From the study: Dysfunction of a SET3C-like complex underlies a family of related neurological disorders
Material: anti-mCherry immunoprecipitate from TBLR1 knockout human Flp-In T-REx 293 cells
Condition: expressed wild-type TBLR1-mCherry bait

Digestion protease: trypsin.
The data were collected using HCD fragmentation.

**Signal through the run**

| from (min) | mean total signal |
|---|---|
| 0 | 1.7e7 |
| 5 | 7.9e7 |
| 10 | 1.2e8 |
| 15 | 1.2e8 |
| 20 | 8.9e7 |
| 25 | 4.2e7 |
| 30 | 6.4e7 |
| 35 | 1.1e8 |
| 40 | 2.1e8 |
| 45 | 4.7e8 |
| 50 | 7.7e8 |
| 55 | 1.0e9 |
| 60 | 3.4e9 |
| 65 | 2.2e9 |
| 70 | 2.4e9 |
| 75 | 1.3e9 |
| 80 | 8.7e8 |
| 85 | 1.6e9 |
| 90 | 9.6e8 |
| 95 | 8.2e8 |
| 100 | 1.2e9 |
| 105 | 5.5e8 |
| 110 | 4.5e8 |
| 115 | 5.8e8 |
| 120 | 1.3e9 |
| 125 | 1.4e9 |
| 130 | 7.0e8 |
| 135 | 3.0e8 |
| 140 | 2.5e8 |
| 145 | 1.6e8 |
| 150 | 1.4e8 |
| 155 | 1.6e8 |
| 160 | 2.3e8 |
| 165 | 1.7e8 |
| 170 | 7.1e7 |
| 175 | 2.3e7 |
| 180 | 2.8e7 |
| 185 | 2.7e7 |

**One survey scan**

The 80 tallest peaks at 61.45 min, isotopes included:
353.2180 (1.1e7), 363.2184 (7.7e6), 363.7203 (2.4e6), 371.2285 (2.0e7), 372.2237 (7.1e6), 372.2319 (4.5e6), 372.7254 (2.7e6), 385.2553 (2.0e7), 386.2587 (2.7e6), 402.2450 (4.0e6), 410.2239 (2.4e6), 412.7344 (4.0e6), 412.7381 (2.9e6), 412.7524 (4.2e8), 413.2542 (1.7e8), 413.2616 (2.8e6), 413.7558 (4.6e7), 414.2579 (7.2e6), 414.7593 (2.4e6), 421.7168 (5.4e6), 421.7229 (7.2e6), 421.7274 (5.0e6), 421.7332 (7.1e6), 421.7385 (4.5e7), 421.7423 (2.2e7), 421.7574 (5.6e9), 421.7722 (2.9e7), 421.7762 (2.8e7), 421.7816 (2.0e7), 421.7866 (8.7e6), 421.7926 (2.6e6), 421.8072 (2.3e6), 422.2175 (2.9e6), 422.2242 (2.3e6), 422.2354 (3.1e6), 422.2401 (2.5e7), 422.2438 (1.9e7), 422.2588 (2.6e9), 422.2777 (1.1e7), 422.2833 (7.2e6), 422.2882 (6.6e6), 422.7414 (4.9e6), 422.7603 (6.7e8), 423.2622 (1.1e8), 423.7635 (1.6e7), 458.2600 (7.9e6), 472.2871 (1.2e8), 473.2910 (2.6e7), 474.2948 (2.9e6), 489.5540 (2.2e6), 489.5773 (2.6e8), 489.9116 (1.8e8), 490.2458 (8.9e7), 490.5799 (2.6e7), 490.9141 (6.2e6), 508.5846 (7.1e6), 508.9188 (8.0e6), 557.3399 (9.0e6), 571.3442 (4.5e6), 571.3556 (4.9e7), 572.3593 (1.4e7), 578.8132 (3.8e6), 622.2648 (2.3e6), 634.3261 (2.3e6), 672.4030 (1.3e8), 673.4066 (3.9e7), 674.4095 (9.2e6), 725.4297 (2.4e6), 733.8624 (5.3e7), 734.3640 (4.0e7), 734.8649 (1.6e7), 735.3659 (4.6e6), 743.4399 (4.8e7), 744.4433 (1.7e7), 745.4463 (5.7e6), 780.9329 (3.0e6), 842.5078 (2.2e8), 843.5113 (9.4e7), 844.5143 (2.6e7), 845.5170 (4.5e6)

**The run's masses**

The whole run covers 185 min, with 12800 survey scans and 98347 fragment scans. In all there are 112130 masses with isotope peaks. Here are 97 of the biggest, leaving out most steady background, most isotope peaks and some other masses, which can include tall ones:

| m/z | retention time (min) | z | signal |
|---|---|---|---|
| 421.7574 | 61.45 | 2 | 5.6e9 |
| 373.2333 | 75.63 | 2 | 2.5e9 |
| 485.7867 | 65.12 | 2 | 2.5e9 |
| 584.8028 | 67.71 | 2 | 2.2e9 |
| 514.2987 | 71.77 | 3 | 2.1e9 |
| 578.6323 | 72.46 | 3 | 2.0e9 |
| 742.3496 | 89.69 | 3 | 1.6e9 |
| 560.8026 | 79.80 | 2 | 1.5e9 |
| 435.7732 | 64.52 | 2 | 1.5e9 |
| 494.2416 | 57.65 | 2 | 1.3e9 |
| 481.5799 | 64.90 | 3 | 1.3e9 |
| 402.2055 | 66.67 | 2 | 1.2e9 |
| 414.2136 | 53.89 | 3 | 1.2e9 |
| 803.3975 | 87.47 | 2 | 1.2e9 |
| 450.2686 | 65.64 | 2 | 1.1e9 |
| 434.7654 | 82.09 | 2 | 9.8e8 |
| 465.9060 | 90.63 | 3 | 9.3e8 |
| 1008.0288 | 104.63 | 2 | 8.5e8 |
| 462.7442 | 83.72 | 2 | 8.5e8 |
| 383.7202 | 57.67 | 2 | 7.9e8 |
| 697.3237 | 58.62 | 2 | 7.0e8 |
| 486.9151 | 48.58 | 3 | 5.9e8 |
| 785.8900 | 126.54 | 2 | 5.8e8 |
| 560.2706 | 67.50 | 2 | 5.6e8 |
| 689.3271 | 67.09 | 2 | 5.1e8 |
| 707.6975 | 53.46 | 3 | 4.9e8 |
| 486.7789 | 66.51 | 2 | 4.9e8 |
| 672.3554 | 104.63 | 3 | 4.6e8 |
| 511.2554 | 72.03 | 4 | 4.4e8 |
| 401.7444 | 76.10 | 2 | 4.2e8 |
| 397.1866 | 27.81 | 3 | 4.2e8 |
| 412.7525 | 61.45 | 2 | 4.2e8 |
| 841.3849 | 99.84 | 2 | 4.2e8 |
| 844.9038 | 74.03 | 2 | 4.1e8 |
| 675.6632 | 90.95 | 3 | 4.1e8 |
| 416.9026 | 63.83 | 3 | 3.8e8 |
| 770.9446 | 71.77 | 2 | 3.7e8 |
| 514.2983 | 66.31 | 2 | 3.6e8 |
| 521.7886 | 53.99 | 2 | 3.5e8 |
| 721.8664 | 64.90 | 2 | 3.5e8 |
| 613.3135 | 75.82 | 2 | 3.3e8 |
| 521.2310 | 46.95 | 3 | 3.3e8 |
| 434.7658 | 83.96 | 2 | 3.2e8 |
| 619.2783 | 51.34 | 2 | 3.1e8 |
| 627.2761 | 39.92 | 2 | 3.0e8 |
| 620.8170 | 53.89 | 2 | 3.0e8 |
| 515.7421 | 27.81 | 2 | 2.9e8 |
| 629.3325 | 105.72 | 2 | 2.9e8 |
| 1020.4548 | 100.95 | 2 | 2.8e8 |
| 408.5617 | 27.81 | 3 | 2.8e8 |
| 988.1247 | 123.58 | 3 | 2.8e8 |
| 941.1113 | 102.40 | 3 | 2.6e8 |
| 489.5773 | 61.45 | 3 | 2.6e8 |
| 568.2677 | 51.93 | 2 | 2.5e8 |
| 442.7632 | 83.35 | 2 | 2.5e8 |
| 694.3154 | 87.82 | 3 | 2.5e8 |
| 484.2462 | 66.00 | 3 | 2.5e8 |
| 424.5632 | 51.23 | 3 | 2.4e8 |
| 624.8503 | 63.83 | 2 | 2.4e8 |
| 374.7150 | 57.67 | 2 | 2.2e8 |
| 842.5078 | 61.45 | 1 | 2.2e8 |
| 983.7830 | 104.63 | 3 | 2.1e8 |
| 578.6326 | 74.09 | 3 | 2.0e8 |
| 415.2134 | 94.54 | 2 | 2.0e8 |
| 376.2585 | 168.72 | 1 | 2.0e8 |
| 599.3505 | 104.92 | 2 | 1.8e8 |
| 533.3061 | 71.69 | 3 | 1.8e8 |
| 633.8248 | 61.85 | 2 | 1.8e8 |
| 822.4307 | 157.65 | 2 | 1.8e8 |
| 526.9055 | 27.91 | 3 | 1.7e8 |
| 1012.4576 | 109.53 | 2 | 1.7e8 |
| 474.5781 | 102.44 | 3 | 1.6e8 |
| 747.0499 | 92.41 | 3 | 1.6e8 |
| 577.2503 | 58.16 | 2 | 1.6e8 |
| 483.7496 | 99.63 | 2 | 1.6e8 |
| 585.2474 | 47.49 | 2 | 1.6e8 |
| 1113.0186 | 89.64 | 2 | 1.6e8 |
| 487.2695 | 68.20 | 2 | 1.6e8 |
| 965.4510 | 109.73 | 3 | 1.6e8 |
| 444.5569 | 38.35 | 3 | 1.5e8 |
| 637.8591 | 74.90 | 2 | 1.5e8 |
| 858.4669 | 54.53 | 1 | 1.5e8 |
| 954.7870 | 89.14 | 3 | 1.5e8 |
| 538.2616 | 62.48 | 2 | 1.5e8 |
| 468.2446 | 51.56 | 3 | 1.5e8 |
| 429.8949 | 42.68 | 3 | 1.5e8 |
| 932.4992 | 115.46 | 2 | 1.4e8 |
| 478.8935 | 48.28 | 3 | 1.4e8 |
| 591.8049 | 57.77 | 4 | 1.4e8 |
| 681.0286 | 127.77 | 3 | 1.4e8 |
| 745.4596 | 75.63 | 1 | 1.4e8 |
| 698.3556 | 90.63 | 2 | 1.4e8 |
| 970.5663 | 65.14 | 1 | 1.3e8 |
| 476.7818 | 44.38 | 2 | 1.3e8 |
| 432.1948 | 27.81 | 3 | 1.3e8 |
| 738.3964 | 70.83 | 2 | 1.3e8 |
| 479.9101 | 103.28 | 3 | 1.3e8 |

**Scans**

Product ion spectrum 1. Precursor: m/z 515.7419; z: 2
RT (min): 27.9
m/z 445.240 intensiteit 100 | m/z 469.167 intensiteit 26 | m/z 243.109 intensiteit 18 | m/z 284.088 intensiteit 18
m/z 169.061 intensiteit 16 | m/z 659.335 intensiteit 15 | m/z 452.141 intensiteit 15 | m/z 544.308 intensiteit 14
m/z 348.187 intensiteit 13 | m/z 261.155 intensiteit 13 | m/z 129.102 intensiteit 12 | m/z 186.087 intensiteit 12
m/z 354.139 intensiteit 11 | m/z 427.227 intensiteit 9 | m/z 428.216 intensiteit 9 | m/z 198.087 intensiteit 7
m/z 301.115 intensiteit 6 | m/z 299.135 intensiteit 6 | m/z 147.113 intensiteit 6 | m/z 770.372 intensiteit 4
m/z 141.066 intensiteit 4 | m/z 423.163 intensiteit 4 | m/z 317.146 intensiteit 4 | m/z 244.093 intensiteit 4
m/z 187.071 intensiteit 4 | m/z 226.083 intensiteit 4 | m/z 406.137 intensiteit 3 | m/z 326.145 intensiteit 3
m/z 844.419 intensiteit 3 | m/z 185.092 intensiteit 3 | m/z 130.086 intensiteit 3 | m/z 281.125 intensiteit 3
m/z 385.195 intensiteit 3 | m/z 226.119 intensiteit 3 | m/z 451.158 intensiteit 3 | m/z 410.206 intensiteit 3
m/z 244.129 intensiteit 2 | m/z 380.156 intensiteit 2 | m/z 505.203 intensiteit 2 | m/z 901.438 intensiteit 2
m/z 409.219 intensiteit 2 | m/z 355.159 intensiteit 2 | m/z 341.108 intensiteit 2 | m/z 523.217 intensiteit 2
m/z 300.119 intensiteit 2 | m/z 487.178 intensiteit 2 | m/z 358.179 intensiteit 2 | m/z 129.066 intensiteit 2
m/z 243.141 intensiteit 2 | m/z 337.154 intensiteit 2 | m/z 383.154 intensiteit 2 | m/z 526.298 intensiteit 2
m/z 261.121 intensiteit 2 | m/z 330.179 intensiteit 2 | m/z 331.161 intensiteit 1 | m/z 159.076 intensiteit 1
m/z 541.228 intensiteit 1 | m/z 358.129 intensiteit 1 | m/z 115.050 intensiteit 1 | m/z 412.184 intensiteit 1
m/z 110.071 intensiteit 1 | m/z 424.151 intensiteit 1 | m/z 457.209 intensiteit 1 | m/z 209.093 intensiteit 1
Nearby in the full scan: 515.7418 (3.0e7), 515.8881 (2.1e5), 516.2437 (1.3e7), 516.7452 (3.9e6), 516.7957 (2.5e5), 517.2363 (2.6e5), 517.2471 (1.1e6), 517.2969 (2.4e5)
Marked peaks: 147.113 y1 | 261.155 y2 | 348.187 y3 | 445.240 y4 | 544.308 y5 | 659.335 y6 | 844.419 y8 | 901.438 y9 | 187.071 b2 | 244.093 b3 | 487.178 b5 | 129.102 y1-18 | 130.086 y1-17 | 244.129 y2-17 | 330.179 y3-18 | 331.161 y3-17 | 427.227 y4-18 | 428.216 y4-17 | 526.298 y5-18 | 770.372 y7-17 | 385.195 y7-18^2+ | 169.061 b2-18 | 226.083 b3-18 | 354.139 b4-18 | 469.167 b5-18 | 159.076 a2 | 115.050 int. GG | 185.092 int. PS | 186.087 int. GQ | 243.109 int. GGQ | 281.125 int. PSN-18 | 299.135 int. PSN | 301.115 int. GQD
Proposed sequence: EGGQDVPSNK (near certain, 99%)

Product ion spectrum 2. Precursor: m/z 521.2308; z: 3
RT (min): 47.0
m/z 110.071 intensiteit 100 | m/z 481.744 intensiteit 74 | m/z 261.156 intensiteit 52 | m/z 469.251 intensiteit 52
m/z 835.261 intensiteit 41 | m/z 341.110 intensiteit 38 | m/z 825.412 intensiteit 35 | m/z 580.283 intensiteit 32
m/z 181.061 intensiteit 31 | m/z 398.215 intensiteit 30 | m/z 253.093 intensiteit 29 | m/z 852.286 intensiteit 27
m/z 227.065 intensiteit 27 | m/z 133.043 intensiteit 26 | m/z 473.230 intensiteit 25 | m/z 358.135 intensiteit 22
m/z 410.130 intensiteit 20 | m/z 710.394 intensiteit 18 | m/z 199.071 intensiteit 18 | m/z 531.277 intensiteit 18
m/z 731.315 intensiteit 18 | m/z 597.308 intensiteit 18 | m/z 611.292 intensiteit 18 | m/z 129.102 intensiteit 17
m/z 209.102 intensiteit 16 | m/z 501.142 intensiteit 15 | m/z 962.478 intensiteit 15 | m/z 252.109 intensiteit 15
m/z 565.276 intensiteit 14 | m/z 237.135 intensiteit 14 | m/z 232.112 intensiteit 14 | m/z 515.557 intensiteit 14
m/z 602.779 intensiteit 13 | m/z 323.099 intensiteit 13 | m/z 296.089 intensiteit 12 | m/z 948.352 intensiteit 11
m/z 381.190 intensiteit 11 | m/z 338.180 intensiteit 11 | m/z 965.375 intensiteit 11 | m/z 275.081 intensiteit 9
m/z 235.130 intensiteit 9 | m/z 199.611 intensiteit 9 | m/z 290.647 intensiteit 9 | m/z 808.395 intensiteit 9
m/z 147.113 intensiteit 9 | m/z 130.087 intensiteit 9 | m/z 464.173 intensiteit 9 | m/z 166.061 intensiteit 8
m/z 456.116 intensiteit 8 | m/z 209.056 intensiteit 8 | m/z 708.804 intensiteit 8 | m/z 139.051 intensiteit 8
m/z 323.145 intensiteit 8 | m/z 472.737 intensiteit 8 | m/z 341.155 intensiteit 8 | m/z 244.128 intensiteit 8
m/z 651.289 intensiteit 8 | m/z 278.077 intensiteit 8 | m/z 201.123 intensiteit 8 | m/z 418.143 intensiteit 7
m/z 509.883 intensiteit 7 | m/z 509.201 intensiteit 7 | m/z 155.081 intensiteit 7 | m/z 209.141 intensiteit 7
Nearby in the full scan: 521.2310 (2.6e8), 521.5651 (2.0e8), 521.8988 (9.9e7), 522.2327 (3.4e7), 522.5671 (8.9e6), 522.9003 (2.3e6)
Marked peaks: 147.113 y1 | 261.156 y2 | 398.215 y3 | 199.611 y3^2+ | 469.251 y4 | 235.130 y4^2+ | 597.308 y5 | 710.394 y6 | 825.412 y7 | 962.478 y8 | 481.744 y8^2+ | 531.277 y9^2+ | 611.292 y10^2+ | 227.065 b2 | 341.110 b3 | 501.142 b4 | 852.286 b7 | 965.375 b8 | 129.102 y1-18 | 130.087 y1-17 | 244.128 y2-17 | 381.190 y3-17 | 580.283 y5-17 | 290.647 y5-17^2+ | 808.395 y7-17 | 472.737 y8-18^2+ | 473.230 y8-17^2+ | 602.779 y10-17^2+ | 209.056 b2-18 | 323.099 b3-18 | 835.261 b7-17 | 418.143 b7-17^2+ | 948.352 b8-17 | 199.071 a2 | 515.557 precursor-17^3+ | 209.102 int. AH | 209.141 int. VH-28 | 237.135 int. VH | 252.109 int. HN | 253.093 int. HD | 275.081 int. NC(+57.02) | 323.145 int. AHN | 110.071 Imm-H | 133.043 Imm-C(cam)
Proposed sequence: (-17.03)-QDNC(+57.02)VHDLQAHNK (near certain, 99%)

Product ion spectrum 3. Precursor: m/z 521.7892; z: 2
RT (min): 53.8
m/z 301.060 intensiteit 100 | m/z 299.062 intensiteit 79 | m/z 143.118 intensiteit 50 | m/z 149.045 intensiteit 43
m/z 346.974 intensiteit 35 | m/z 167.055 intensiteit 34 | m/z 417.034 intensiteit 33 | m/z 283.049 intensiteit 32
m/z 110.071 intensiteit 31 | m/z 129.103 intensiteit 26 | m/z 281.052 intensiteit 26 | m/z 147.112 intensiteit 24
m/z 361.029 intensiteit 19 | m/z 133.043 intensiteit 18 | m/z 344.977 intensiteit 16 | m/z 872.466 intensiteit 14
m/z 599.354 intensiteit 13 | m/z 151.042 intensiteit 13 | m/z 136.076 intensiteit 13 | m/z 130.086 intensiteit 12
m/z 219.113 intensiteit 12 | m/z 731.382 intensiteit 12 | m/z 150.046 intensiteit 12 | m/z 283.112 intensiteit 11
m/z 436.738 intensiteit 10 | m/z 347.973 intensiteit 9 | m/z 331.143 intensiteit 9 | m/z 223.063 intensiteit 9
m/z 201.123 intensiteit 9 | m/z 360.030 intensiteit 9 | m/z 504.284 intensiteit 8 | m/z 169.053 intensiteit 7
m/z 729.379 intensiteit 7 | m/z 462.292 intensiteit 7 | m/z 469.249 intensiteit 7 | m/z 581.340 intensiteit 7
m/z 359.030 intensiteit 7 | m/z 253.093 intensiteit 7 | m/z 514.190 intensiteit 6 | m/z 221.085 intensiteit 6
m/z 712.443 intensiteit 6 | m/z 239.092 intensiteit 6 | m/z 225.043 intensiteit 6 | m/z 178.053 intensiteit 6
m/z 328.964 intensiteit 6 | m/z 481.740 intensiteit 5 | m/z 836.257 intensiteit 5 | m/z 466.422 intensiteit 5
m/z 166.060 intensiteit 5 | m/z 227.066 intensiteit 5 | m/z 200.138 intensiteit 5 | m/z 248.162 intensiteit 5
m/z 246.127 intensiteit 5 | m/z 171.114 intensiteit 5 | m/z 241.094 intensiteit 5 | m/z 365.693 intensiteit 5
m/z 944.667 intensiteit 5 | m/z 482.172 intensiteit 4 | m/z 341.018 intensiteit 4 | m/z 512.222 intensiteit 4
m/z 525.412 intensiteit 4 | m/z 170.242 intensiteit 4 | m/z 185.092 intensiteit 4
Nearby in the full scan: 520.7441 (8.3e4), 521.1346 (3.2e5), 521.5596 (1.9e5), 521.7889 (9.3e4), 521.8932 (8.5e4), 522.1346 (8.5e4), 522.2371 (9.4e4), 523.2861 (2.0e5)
Marked peaks: 147.112 y1 | 248.162 y2 | 462.292 y4 | 599.354 y5 | 712.443 y6 | 872.466 y7 | 436.738 y7^2+ | 171.114 b2 | 331.143 b3 | 129.103 y1-18 | 130.086 y1-17 | 581.340 y5-18 | 143.118 a2 | 110.071 Imm-H | 133.043 Imm-C(cam)
Proposed sequence: GIC(+57.02)IHTLTK (near certain, 99%)

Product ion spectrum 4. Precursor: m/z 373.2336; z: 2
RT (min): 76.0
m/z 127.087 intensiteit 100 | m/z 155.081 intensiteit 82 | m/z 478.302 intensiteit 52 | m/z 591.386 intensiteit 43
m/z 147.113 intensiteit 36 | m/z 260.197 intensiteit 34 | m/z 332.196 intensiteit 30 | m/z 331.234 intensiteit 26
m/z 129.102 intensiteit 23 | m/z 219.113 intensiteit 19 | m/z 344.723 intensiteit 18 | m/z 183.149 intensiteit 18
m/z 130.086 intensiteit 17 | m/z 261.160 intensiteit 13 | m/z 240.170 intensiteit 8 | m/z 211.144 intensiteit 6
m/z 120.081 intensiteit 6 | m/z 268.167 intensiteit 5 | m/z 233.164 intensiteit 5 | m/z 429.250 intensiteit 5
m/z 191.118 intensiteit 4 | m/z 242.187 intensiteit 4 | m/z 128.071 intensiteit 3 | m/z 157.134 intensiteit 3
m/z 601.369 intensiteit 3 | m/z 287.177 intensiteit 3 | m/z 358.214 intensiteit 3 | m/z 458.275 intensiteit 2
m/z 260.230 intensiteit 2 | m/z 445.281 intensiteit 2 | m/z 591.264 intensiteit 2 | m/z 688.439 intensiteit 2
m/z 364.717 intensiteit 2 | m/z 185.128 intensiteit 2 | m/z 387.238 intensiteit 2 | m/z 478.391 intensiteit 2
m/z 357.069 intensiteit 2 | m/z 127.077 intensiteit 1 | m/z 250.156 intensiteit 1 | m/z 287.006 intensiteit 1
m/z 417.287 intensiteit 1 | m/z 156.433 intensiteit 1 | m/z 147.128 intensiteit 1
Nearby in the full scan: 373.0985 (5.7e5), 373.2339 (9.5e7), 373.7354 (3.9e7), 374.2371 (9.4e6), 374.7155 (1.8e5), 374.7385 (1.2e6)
Marked peaks: 147.113 y1 | 260.197 y2 | 331.234 y3 | 478.302 y4 | 591.386 y5 | 688.439 y6 | 344.723 y6^2+ | 155.081 b2 | 268.167 b3 | 129.102 y1-18 | 130.086 y1-17 | 242.187 y2-18 | 250.156 b3-18 | 127.087 a2 | 240.170 a3 | 364.717 precursor-17^2+ | 157.134 int. AL-28 | 183.149 int. PI-28 | 185.128 int. AL | 191.118 int. FA-28 | 211.144 int. PI | 219.113 int. FA | 233.164 int. IF-28 | 261.160 int. IF | 332.196 int. IFA | 358.214 int. PIF | 429.250 int. PIFA | 445.281 int. IFAL | 120.081 Imm-F
Proposed sequence: GPIFALK (near certain, 99%)

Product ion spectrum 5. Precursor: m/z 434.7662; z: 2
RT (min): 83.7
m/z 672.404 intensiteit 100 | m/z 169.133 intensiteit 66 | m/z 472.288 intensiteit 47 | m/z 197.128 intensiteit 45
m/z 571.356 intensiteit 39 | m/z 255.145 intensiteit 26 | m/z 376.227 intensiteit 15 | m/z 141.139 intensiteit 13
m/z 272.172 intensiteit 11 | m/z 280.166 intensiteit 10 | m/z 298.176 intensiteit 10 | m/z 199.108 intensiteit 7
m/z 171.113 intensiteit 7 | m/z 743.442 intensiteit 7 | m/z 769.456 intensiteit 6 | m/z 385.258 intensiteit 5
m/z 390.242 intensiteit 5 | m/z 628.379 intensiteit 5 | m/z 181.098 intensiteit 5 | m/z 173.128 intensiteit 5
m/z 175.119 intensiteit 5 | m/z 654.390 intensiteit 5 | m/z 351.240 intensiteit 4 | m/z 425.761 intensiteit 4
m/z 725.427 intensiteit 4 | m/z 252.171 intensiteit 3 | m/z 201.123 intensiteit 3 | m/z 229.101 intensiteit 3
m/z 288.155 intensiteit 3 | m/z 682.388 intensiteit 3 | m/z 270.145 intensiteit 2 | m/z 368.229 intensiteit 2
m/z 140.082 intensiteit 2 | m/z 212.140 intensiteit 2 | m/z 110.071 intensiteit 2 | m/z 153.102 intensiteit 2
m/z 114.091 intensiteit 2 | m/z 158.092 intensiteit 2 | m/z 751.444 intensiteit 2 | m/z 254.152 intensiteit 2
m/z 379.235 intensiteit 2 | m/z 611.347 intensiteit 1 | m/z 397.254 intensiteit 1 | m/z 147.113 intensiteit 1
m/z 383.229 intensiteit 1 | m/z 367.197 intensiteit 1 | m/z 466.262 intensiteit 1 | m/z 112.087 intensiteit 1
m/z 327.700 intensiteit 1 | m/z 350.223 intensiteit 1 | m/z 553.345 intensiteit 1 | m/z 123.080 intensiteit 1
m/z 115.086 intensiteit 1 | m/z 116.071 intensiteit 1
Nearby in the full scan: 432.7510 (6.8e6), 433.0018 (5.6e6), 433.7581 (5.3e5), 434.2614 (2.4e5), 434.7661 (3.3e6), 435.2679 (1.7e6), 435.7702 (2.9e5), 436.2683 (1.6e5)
Marked peaks: 175.119 y1 | 272.172 y2 | 385.258 y3 | 472.288 y4 | 571.356 y5 | 672.404 y6 | 743.442 y7 | 197.128 b2 | 298.176 b3 | 158.092 y1-17 | 255.145 y2-17 | 368.229 y3-17 | 553.345 y5-18 | 654.390 y6-18 | 327.700 y6-18^2+ | 725.427 y7-18 | 280.166 b3-18 | 379.235 b4-18 | 466.262 b5-18 | 169.133 a2 | 425.761 precursor-18^2+ | 173.128 int. TV-28 | 201.123 int. TV | 270.145 int. TVS-18 | 288.155 int. TVS | 112.087 Imm-R-17
Proposed sequence: (+26.02)-VATVSLPR (likely, 80%)

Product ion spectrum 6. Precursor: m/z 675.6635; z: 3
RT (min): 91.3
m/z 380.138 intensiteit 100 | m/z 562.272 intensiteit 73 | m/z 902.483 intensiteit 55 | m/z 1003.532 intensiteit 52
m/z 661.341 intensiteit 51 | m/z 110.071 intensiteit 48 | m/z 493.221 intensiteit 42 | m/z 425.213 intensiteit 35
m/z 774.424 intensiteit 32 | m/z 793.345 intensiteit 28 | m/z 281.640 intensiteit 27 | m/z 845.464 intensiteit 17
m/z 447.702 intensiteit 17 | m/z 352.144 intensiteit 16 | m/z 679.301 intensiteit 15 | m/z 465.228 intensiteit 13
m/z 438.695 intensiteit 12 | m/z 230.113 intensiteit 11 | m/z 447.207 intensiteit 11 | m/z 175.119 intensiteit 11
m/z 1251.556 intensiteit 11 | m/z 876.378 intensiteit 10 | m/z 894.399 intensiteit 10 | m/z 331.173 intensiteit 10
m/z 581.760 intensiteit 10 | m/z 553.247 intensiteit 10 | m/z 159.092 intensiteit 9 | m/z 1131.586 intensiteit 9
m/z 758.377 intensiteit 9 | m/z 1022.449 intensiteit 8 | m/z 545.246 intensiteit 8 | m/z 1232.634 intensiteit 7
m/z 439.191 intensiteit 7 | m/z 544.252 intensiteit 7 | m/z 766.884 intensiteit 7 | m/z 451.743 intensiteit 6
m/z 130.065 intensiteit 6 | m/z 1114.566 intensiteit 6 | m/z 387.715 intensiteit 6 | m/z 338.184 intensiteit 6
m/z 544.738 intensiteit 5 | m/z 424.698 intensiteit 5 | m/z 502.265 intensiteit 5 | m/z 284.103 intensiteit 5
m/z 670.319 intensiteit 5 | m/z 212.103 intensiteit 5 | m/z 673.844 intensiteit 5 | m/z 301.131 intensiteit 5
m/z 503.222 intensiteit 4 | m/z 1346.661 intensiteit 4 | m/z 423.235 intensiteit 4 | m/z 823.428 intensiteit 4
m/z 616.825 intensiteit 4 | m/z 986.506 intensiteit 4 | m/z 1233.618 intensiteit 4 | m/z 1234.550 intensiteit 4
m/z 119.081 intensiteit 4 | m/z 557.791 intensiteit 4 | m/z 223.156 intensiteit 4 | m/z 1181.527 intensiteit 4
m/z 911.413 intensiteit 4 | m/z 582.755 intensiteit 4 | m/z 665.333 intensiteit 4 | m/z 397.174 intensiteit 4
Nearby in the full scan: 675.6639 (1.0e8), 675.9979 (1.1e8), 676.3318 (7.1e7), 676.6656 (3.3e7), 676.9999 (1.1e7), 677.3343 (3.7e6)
Marked peaks: 175.119 y1 | 338.184 y2 | 425.213 y3 | 562.272 y4 | 281.640 y4^2+ | 661.341 y5 | 331.173 y5^2+ | 774.424 y6 | 387.715 y6^2+ | 845.464 y7 | 423.235 y7^2+ | 902.483 y8 | 451.743 y8^2+ | 1003.532 y9 | 502.265 y9^2+ | 1131.586 y10 | 1232.634 y11 | 616.825 y11^2+ | 673.844 y12^2+ | 766.884 y13^2+ | 823.428 y14^2+ | 380.138 b3 | 493.221 b4 | 679.301 b5 | 793.345 b6 | 397.174 b6^2+ | 894.399 b7 | 447.702 b7^2+ | 1022.449 b8 | 1251.556 b11 | 545.246 y4-17 | 986.506 y9-17 | 1114.566 y10-17 | 557.791 y10-17^2+ | 665.333 y12-17^2+ | 758.377 y13-17^2+ | 876.378 b7-18 | 438.695 b7-18^2+ | 439.191 b7-17^2+ | 503.222 b8-17^2+ | 553.247 b9-18^2+ | 581.760 b10-18^2+ | 352.144 a3 | 465.228 a4 | 212.103 int. TQ-18 | 230.113 int. TQ | 301.131 int. WN | 110.071 Imm-H | 159.092 Imm-W
Proposed sequence: C(+39.99)VHIWNTQTGALVHSYR (likely, 70%)

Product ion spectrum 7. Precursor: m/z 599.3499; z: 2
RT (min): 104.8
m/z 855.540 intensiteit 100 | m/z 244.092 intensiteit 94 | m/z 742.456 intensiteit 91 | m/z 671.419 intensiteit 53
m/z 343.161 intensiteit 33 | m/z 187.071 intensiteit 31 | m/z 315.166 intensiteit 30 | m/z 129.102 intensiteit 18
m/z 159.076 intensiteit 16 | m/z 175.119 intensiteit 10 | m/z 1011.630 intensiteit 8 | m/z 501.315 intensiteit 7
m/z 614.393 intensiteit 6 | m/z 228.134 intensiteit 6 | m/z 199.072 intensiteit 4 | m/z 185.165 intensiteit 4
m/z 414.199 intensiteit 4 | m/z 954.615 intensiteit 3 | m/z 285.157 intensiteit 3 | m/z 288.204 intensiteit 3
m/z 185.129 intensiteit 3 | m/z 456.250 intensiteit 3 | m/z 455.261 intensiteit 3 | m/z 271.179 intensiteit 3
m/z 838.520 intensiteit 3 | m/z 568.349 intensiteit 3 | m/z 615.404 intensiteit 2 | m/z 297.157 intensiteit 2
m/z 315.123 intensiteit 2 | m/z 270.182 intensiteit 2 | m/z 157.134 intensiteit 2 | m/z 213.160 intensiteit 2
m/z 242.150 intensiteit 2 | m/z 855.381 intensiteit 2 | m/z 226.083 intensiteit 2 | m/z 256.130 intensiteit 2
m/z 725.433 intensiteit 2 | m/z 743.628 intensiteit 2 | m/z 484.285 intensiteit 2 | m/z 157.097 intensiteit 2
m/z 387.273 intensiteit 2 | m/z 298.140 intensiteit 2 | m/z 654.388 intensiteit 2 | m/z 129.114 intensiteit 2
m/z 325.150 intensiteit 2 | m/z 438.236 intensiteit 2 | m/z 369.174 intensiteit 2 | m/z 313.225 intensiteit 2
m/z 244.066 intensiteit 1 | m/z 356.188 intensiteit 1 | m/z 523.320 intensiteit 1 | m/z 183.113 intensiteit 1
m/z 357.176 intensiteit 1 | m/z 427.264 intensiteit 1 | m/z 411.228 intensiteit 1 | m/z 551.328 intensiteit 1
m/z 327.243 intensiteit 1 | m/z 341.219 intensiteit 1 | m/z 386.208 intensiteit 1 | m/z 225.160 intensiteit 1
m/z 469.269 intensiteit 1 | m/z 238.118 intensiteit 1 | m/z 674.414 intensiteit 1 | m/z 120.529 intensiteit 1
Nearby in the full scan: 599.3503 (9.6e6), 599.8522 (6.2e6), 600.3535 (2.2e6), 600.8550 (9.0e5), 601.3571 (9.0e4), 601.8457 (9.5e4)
Marked peaks: 175.119 y1 | 288.204 y2 | 387.273 y3 | 501.315 y4 | 614.393 y5 | 671.419 y6 | 742.456 y7 | 855.540 y8 | 954.615 y9 | 1011.630 y10 | 187.071 b2 | 244.092 b3 | 343.161 b4 | 271.179 y2-17 | 484.285 y4-17 | 654.388 y6-17 | 725.433 y7-17 | 838.520 y8-17 | 226.083 b3-18 | 325.150 b4-18 | 438.236 b5-18 | 159.076 a2 | 315.166 a4 | 129.102 int. GV-28 | 157.097 int. GV | 157.134 int. IA-28 | 185.129 int. IA | 185.165 int. VI-28 | 213.160 int. VI | 228.134 int. LN | 242.150 int. IAG | 270.182 int. GVI | 285.157 int. GLN | 341.219 int. AGVI | 129.114 Imm-R
Proposed sequence: DAGVIAGLNVLR (near certain, 99%)

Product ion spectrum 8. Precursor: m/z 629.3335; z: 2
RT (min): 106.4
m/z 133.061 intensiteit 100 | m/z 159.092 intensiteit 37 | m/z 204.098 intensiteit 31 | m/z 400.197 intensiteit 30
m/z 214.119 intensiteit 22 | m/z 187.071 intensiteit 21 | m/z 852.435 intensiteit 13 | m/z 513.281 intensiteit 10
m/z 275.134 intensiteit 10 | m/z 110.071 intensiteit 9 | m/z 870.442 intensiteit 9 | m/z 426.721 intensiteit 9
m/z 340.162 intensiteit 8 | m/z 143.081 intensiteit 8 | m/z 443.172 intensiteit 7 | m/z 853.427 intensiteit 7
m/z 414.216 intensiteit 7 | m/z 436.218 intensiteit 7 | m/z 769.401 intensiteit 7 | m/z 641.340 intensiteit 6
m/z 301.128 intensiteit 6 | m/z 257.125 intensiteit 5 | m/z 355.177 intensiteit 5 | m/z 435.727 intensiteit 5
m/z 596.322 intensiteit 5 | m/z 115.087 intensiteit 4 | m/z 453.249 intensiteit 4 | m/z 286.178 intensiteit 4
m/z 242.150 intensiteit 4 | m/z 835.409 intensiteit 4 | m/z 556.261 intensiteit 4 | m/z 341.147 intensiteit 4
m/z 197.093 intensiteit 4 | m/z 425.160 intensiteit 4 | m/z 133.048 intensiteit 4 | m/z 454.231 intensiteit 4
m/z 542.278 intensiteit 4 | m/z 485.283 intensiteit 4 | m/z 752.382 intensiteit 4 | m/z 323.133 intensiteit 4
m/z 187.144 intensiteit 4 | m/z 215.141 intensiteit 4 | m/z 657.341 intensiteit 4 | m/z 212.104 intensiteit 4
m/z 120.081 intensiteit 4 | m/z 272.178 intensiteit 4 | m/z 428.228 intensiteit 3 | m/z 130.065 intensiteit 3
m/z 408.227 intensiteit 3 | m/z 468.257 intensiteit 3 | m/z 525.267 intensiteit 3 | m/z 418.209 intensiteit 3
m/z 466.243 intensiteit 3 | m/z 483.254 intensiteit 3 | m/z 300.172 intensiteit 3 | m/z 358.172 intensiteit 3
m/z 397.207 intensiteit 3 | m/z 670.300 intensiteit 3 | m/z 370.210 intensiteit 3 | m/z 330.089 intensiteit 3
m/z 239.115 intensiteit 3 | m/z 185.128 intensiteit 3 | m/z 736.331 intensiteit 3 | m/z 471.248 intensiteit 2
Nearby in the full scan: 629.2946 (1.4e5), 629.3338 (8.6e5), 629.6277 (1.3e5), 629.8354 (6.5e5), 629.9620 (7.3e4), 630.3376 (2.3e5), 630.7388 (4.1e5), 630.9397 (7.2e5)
Marked peaks: 133.061 y1 | 204.098 y2 | 275.134 y3 | 214.119 b2 | 400.197 b3 | 513.281 b4 | 641.340 b5 | 769.401 b6 | 870.442 b7 | 187.071 y2-17 | 257.125 y3-18 | 370.210 y4-18 | 197.093 b2-17 | 852.435 b7-18 | 853.427 b7-17 | 485.283 a4 | 115.087 int. AA-28 | 143.081 int. AA | 185.128 int. IA | 187.144 int. TI-28 | 215.141 int. TI | 242.150 int. IQ | 272.178 int. WI-28 | 286.178 int. TIA | 300.172 int. WI | 301.128 int. NW | 340.162 int. QQT-18 | 358.172 int. QQT | 414.216 int. NWI | 428.228 int. WIQ | 159.092 Imm-W
Proposed sequence: VNWIQQTIAAN (near certain, 99%)

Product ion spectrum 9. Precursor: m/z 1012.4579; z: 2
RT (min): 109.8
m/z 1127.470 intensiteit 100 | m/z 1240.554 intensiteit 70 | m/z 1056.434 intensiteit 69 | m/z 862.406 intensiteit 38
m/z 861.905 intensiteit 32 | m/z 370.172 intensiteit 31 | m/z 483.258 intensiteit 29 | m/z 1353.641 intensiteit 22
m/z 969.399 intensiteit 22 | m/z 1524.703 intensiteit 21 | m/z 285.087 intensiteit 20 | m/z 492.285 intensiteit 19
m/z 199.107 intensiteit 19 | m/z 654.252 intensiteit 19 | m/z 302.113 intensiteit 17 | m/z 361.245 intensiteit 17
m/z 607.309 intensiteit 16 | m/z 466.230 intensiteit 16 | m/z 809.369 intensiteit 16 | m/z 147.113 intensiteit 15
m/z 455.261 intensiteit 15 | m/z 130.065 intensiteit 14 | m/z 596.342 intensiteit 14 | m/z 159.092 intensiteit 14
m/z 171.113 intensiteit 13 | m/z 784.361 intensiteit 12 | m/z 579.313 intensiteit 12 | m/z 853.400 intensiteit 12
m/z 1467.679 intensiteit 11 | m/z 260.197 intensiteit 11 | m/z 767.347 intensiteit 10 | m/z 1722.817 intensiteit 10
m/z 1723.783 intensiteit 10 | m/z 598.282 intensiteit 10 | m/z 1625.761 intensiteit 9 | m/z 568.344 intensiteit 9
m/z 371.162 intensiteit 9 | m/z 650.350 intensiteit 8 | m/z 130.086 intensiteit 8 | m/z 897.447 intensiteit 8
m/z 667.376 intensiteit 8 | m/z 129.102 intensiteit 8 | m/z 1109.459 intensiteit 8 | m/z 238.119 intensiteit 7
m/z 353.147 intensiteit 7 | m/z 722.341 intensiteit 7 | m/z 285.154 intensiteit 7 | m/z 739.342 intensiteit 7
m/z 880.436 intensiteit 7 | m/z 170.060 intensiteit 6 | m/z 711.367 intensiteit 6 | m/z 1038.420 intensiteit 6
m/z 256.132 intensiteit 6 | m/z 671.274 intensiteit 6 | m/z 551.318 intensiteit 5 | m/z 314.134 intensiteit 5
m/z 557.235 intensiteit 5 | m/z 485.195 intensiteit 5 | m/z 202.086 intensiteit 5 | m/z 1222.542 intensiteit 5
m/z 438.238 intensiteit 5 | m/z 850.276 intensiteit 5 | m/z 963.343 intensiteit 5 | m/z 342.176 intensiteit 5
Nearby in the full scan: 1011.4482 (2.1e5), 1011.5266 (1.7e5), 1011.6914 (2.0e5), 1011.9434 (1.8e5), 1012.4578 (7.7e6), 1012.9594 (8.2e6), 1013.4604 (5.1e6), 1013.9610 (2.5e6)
Marked peaks: 147.113 y1 | 260.197 y2 | 361.245 y3 | 492.285 y4 | 607.309 y5 | 722.341 y6 | 809.369 y7 | 969.399 y8 | 1056.434 y9 | 1127.470 y10 | 1240.554 y11 | 1353.641 y12 | 1467.679 y13 | 1524.703 y14 | 1625.761 y15 | 1722.817 y16 | 861.905 y16^2+ | 302.113 b2 | 557.235 b5 | 671.274 b6 | 784.361 b7 | 897.447 b8 | 129.102 y1-18 | 130.086 y1-17 | 1038.420 y9-18 | 1109.459 y10-18 | 1222.542 y11-18 | 853.400 y16-17^2+ | 654.252 b6-17 | 171.113 int. PT-28 | 199.107 int. PT | 285.154 int. GNL | 314.134 int. DPT | 370.172 int. PTGN | 483.258 int. PTGNL | 596.342 int. PTGNLL | 159.092 Imm-W | 862.406 y16^2+ iso1
Proposed sequence: WDPTGNLLASC(+57.02)SDDMTLK (near certain, 99%)

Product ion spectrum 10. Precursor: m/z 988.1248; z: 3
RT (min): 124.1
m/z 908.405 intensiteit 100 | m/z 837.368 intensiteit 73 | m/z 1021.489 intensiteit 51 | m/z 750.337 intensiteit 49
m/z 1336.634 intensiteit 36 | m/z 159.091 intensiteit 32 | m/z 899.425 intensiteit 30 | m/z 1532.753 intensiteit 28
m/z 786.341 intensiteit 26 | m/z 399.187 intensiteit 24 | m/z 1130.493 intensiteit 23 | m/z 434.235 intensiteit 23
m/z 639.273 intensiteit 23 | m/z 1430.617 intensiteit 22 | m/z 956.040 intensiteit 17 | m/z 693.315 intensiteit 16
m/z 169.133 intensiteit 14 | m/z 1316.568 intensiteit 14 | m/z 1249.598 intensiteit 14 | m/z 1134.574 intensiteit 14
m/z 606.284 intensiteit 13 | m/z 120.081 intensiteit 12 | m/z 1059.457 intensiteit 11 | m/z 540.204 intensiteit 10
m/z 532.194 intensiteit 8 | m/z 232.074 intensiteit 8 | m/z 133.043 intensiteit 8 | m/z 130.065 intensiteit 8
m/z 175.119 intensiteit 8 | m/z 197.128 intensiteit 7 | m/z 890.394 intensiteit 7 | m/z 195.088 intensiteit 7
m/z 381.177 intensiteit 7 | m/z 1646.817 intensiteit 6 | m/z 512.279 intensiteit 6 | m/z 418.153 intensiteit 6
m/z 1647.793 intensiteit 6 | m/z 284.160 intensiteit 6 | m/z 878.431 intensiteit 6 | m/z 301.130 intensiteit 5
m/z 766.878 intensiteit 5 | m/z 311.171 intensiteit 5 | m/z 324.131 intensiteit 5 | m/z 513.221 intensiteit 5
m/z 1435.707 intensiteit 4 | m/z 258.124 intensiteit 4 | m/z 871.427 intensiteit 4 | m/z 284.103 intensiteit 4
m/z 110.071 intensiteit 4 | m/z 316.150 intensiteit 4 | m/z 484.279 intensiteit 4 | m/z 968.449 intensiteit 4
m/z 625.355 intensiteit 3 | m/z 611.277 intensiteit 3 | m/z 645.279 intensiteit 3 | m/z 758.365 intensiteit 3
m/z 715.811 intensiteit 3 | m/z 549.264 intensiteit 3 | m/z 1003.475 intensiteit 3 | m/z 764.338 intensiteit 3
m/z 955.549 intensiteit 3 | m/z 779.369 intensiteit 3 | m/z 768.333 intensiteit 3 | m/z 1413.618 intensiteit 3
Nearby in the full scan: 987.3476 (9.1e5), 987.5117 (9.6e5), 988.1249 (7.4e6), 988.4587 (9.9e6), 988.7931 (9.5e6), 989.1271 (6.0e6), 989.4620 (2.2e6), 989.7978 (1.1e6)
Marked peaks: 175.119 y1 | 434.235 y4 | 549.264 y5 | 606.284 y6 | 693.315 y7 | 750.337 y8 | 837.368 y9 | 908.405 y10 | 1021.489 y11 | 1134.574 y12 | 1249.598 y13 | 1336.634 y14 | 1435.707 y15 | 1532.753 y16 | 766.878 y16^2+ | 195.088 b2 | 324.131 b3 | 540.204 b5 | 639.273 b6 | 786.341 b7 | 899.425 b8 | 1059.457 b9 | 1130.493 b10 | 1316.568 b11 | 1430.617 b12 | 715.811 b12^2+ | 764.338 b13^2+ | 890.394 y10-18 | 1003.475 y11-18 | 758.365 y16-17^2+ | 768.333 b7-18 | 611.277 a6 | 871.427 a8 | 169.133 int. PV-28 | 197.128 int. PV | 232.074 int. C(+57.02)A | 258.124 int. AW | 284.160 int. PVS | 301.130 int. WN | 311.171 int. NPV | 316.150 int. SEV | 399.187 int. PVSD | 418.153 int. C(+57.02)AW | 532.194 int. C(+57.02)AWN | 625.355 int. PVSDLL | 110.071 Imm-H | 120.081 Imm-F | 133.043 Imm-C(cam) | 159.091 Imm-W
Proposed sequence: GHESEVFIC(+57.02)AWNPVSDLLASGSGDSTAR (near certain, 99%)

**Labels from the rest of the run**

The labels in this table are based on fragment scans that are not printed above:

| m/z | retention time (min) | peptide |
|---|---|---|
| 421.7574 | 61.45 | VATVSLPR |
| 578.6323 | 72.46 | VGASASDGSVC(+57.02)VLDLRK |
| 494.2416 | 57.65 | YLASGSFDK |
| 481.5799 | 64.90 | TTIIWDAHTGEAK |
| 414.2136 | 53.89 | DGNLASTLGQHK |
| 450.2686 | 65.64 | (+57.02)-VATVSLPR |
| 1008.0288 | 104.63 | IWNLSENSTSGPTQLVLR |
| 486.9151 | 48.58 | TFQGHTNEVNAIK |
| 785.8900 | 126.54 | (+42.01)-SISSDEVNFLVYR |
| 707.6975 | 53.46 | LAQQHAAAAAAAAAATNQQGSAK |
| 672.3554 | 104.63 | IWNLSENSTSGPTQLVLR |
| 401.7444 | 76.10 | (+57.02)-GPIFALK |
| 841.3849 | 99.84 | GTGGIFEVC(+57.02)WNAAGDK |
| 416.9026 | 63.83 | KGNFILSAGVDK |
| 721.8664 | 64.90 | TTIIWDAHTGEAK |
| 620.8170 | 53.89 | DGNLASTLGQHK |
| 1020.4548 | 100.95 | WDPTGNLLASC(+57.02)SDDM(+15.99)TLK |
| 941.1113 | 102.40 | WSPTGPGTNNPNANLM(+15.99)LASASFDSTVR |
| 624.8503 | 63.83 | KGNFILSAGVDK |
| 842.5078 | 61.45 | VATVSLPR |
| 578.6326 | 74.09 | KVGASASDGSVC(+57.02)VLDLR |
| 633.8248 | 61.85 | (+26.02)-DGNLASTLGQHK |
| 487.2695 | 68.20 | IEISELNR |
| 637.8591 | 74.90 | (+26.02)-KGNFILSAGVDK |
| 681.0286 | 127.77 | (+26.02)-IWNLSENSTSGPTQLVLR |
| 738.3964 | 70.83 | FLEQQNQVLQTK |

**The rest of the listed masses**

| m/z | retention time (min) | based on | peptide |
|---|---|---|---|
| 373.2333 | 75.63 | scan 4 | GPIFALK |
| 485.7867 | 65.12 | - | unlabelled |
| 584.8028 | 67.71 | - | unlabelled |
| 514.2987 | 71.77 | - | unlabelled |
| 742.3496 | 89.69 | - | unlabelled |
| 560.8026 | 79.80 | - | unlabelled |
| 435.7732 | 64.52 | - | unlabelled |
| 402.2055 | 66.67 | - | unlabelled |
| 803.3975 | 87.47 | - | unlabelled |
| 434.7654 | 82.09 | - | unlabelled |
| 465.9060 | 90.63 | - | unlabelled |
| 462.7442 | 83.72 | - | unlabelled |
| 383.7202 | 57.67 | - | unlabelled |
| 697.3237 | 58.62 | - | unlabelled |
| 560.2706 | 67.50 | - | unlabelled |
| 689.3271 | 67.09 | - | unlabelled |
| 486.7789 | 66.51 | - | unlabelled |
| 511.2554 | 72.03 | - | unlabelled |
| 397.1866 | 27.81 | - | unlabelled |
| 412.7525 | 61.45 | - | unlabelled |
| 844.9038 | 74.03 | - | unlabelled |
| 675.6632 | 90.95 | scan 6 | C(+39.99)VHIWNTQTGALVHSYR (uncertain) |
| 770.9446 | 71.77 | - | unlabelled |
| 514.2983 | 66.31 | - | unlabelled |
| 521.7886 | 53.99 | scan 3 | GIC(+57.02)IHTLTK |
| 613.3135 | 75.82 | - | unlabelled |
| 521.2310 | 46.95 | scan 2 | (-17.03)-QDNC(+57.02)VHDLQAHNK |
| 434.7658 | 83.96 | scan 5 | (+26.02)-VATVSLPR (uncertain) |
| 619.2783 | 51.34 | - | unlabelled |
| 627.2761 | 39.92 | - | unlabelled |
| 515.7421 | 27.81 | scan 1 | EGGQDVPSNK |
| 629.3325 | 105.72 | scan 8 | VNWIQQTIAAN |
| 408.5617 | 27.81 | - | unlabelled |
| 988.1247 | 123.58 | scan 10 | GHESEVFIC(+57.02)AWNPVSDLLASGSGDSTAR |
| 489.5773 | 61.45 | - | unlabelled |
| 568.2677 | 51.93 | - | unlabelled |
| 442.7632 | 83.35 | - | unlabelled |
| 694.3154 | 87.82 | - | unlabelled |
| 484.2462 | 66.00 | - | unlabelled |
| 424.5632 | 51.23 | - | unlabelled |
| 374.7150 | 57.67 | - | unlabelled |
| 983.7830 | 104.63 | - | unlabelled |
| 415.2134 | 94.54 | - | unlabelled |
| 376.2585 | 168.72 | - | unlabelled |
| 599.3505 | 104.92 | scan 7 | DAGVIAGLNVLR |
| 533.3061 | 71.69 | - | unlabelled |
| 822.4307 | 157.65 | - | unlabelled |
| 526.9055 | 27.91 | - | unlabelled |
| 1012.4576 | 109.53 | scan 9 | WDPTGNLLASC(+57.02)SDDMTLK |
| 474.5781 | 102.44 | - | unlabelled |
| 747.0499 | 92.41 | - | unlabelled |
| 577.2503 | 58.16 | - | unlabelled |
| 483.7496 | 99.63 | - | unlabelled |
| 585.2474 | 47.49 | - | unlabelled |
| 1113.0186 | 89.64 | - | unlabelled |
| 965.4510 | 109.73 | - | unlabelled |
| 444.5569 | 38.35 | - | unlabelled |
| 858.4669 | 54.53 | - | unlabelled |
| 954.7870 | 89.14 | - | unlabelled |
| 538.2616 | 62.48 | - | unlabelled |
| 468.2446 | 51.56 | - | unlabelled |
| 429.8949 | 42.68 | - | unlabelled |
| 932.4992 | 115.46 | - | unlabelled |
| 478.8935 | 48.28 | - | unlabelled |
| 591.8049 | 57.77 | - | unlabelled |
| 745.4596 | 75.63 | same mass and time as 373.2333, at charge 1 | GPIFALK |
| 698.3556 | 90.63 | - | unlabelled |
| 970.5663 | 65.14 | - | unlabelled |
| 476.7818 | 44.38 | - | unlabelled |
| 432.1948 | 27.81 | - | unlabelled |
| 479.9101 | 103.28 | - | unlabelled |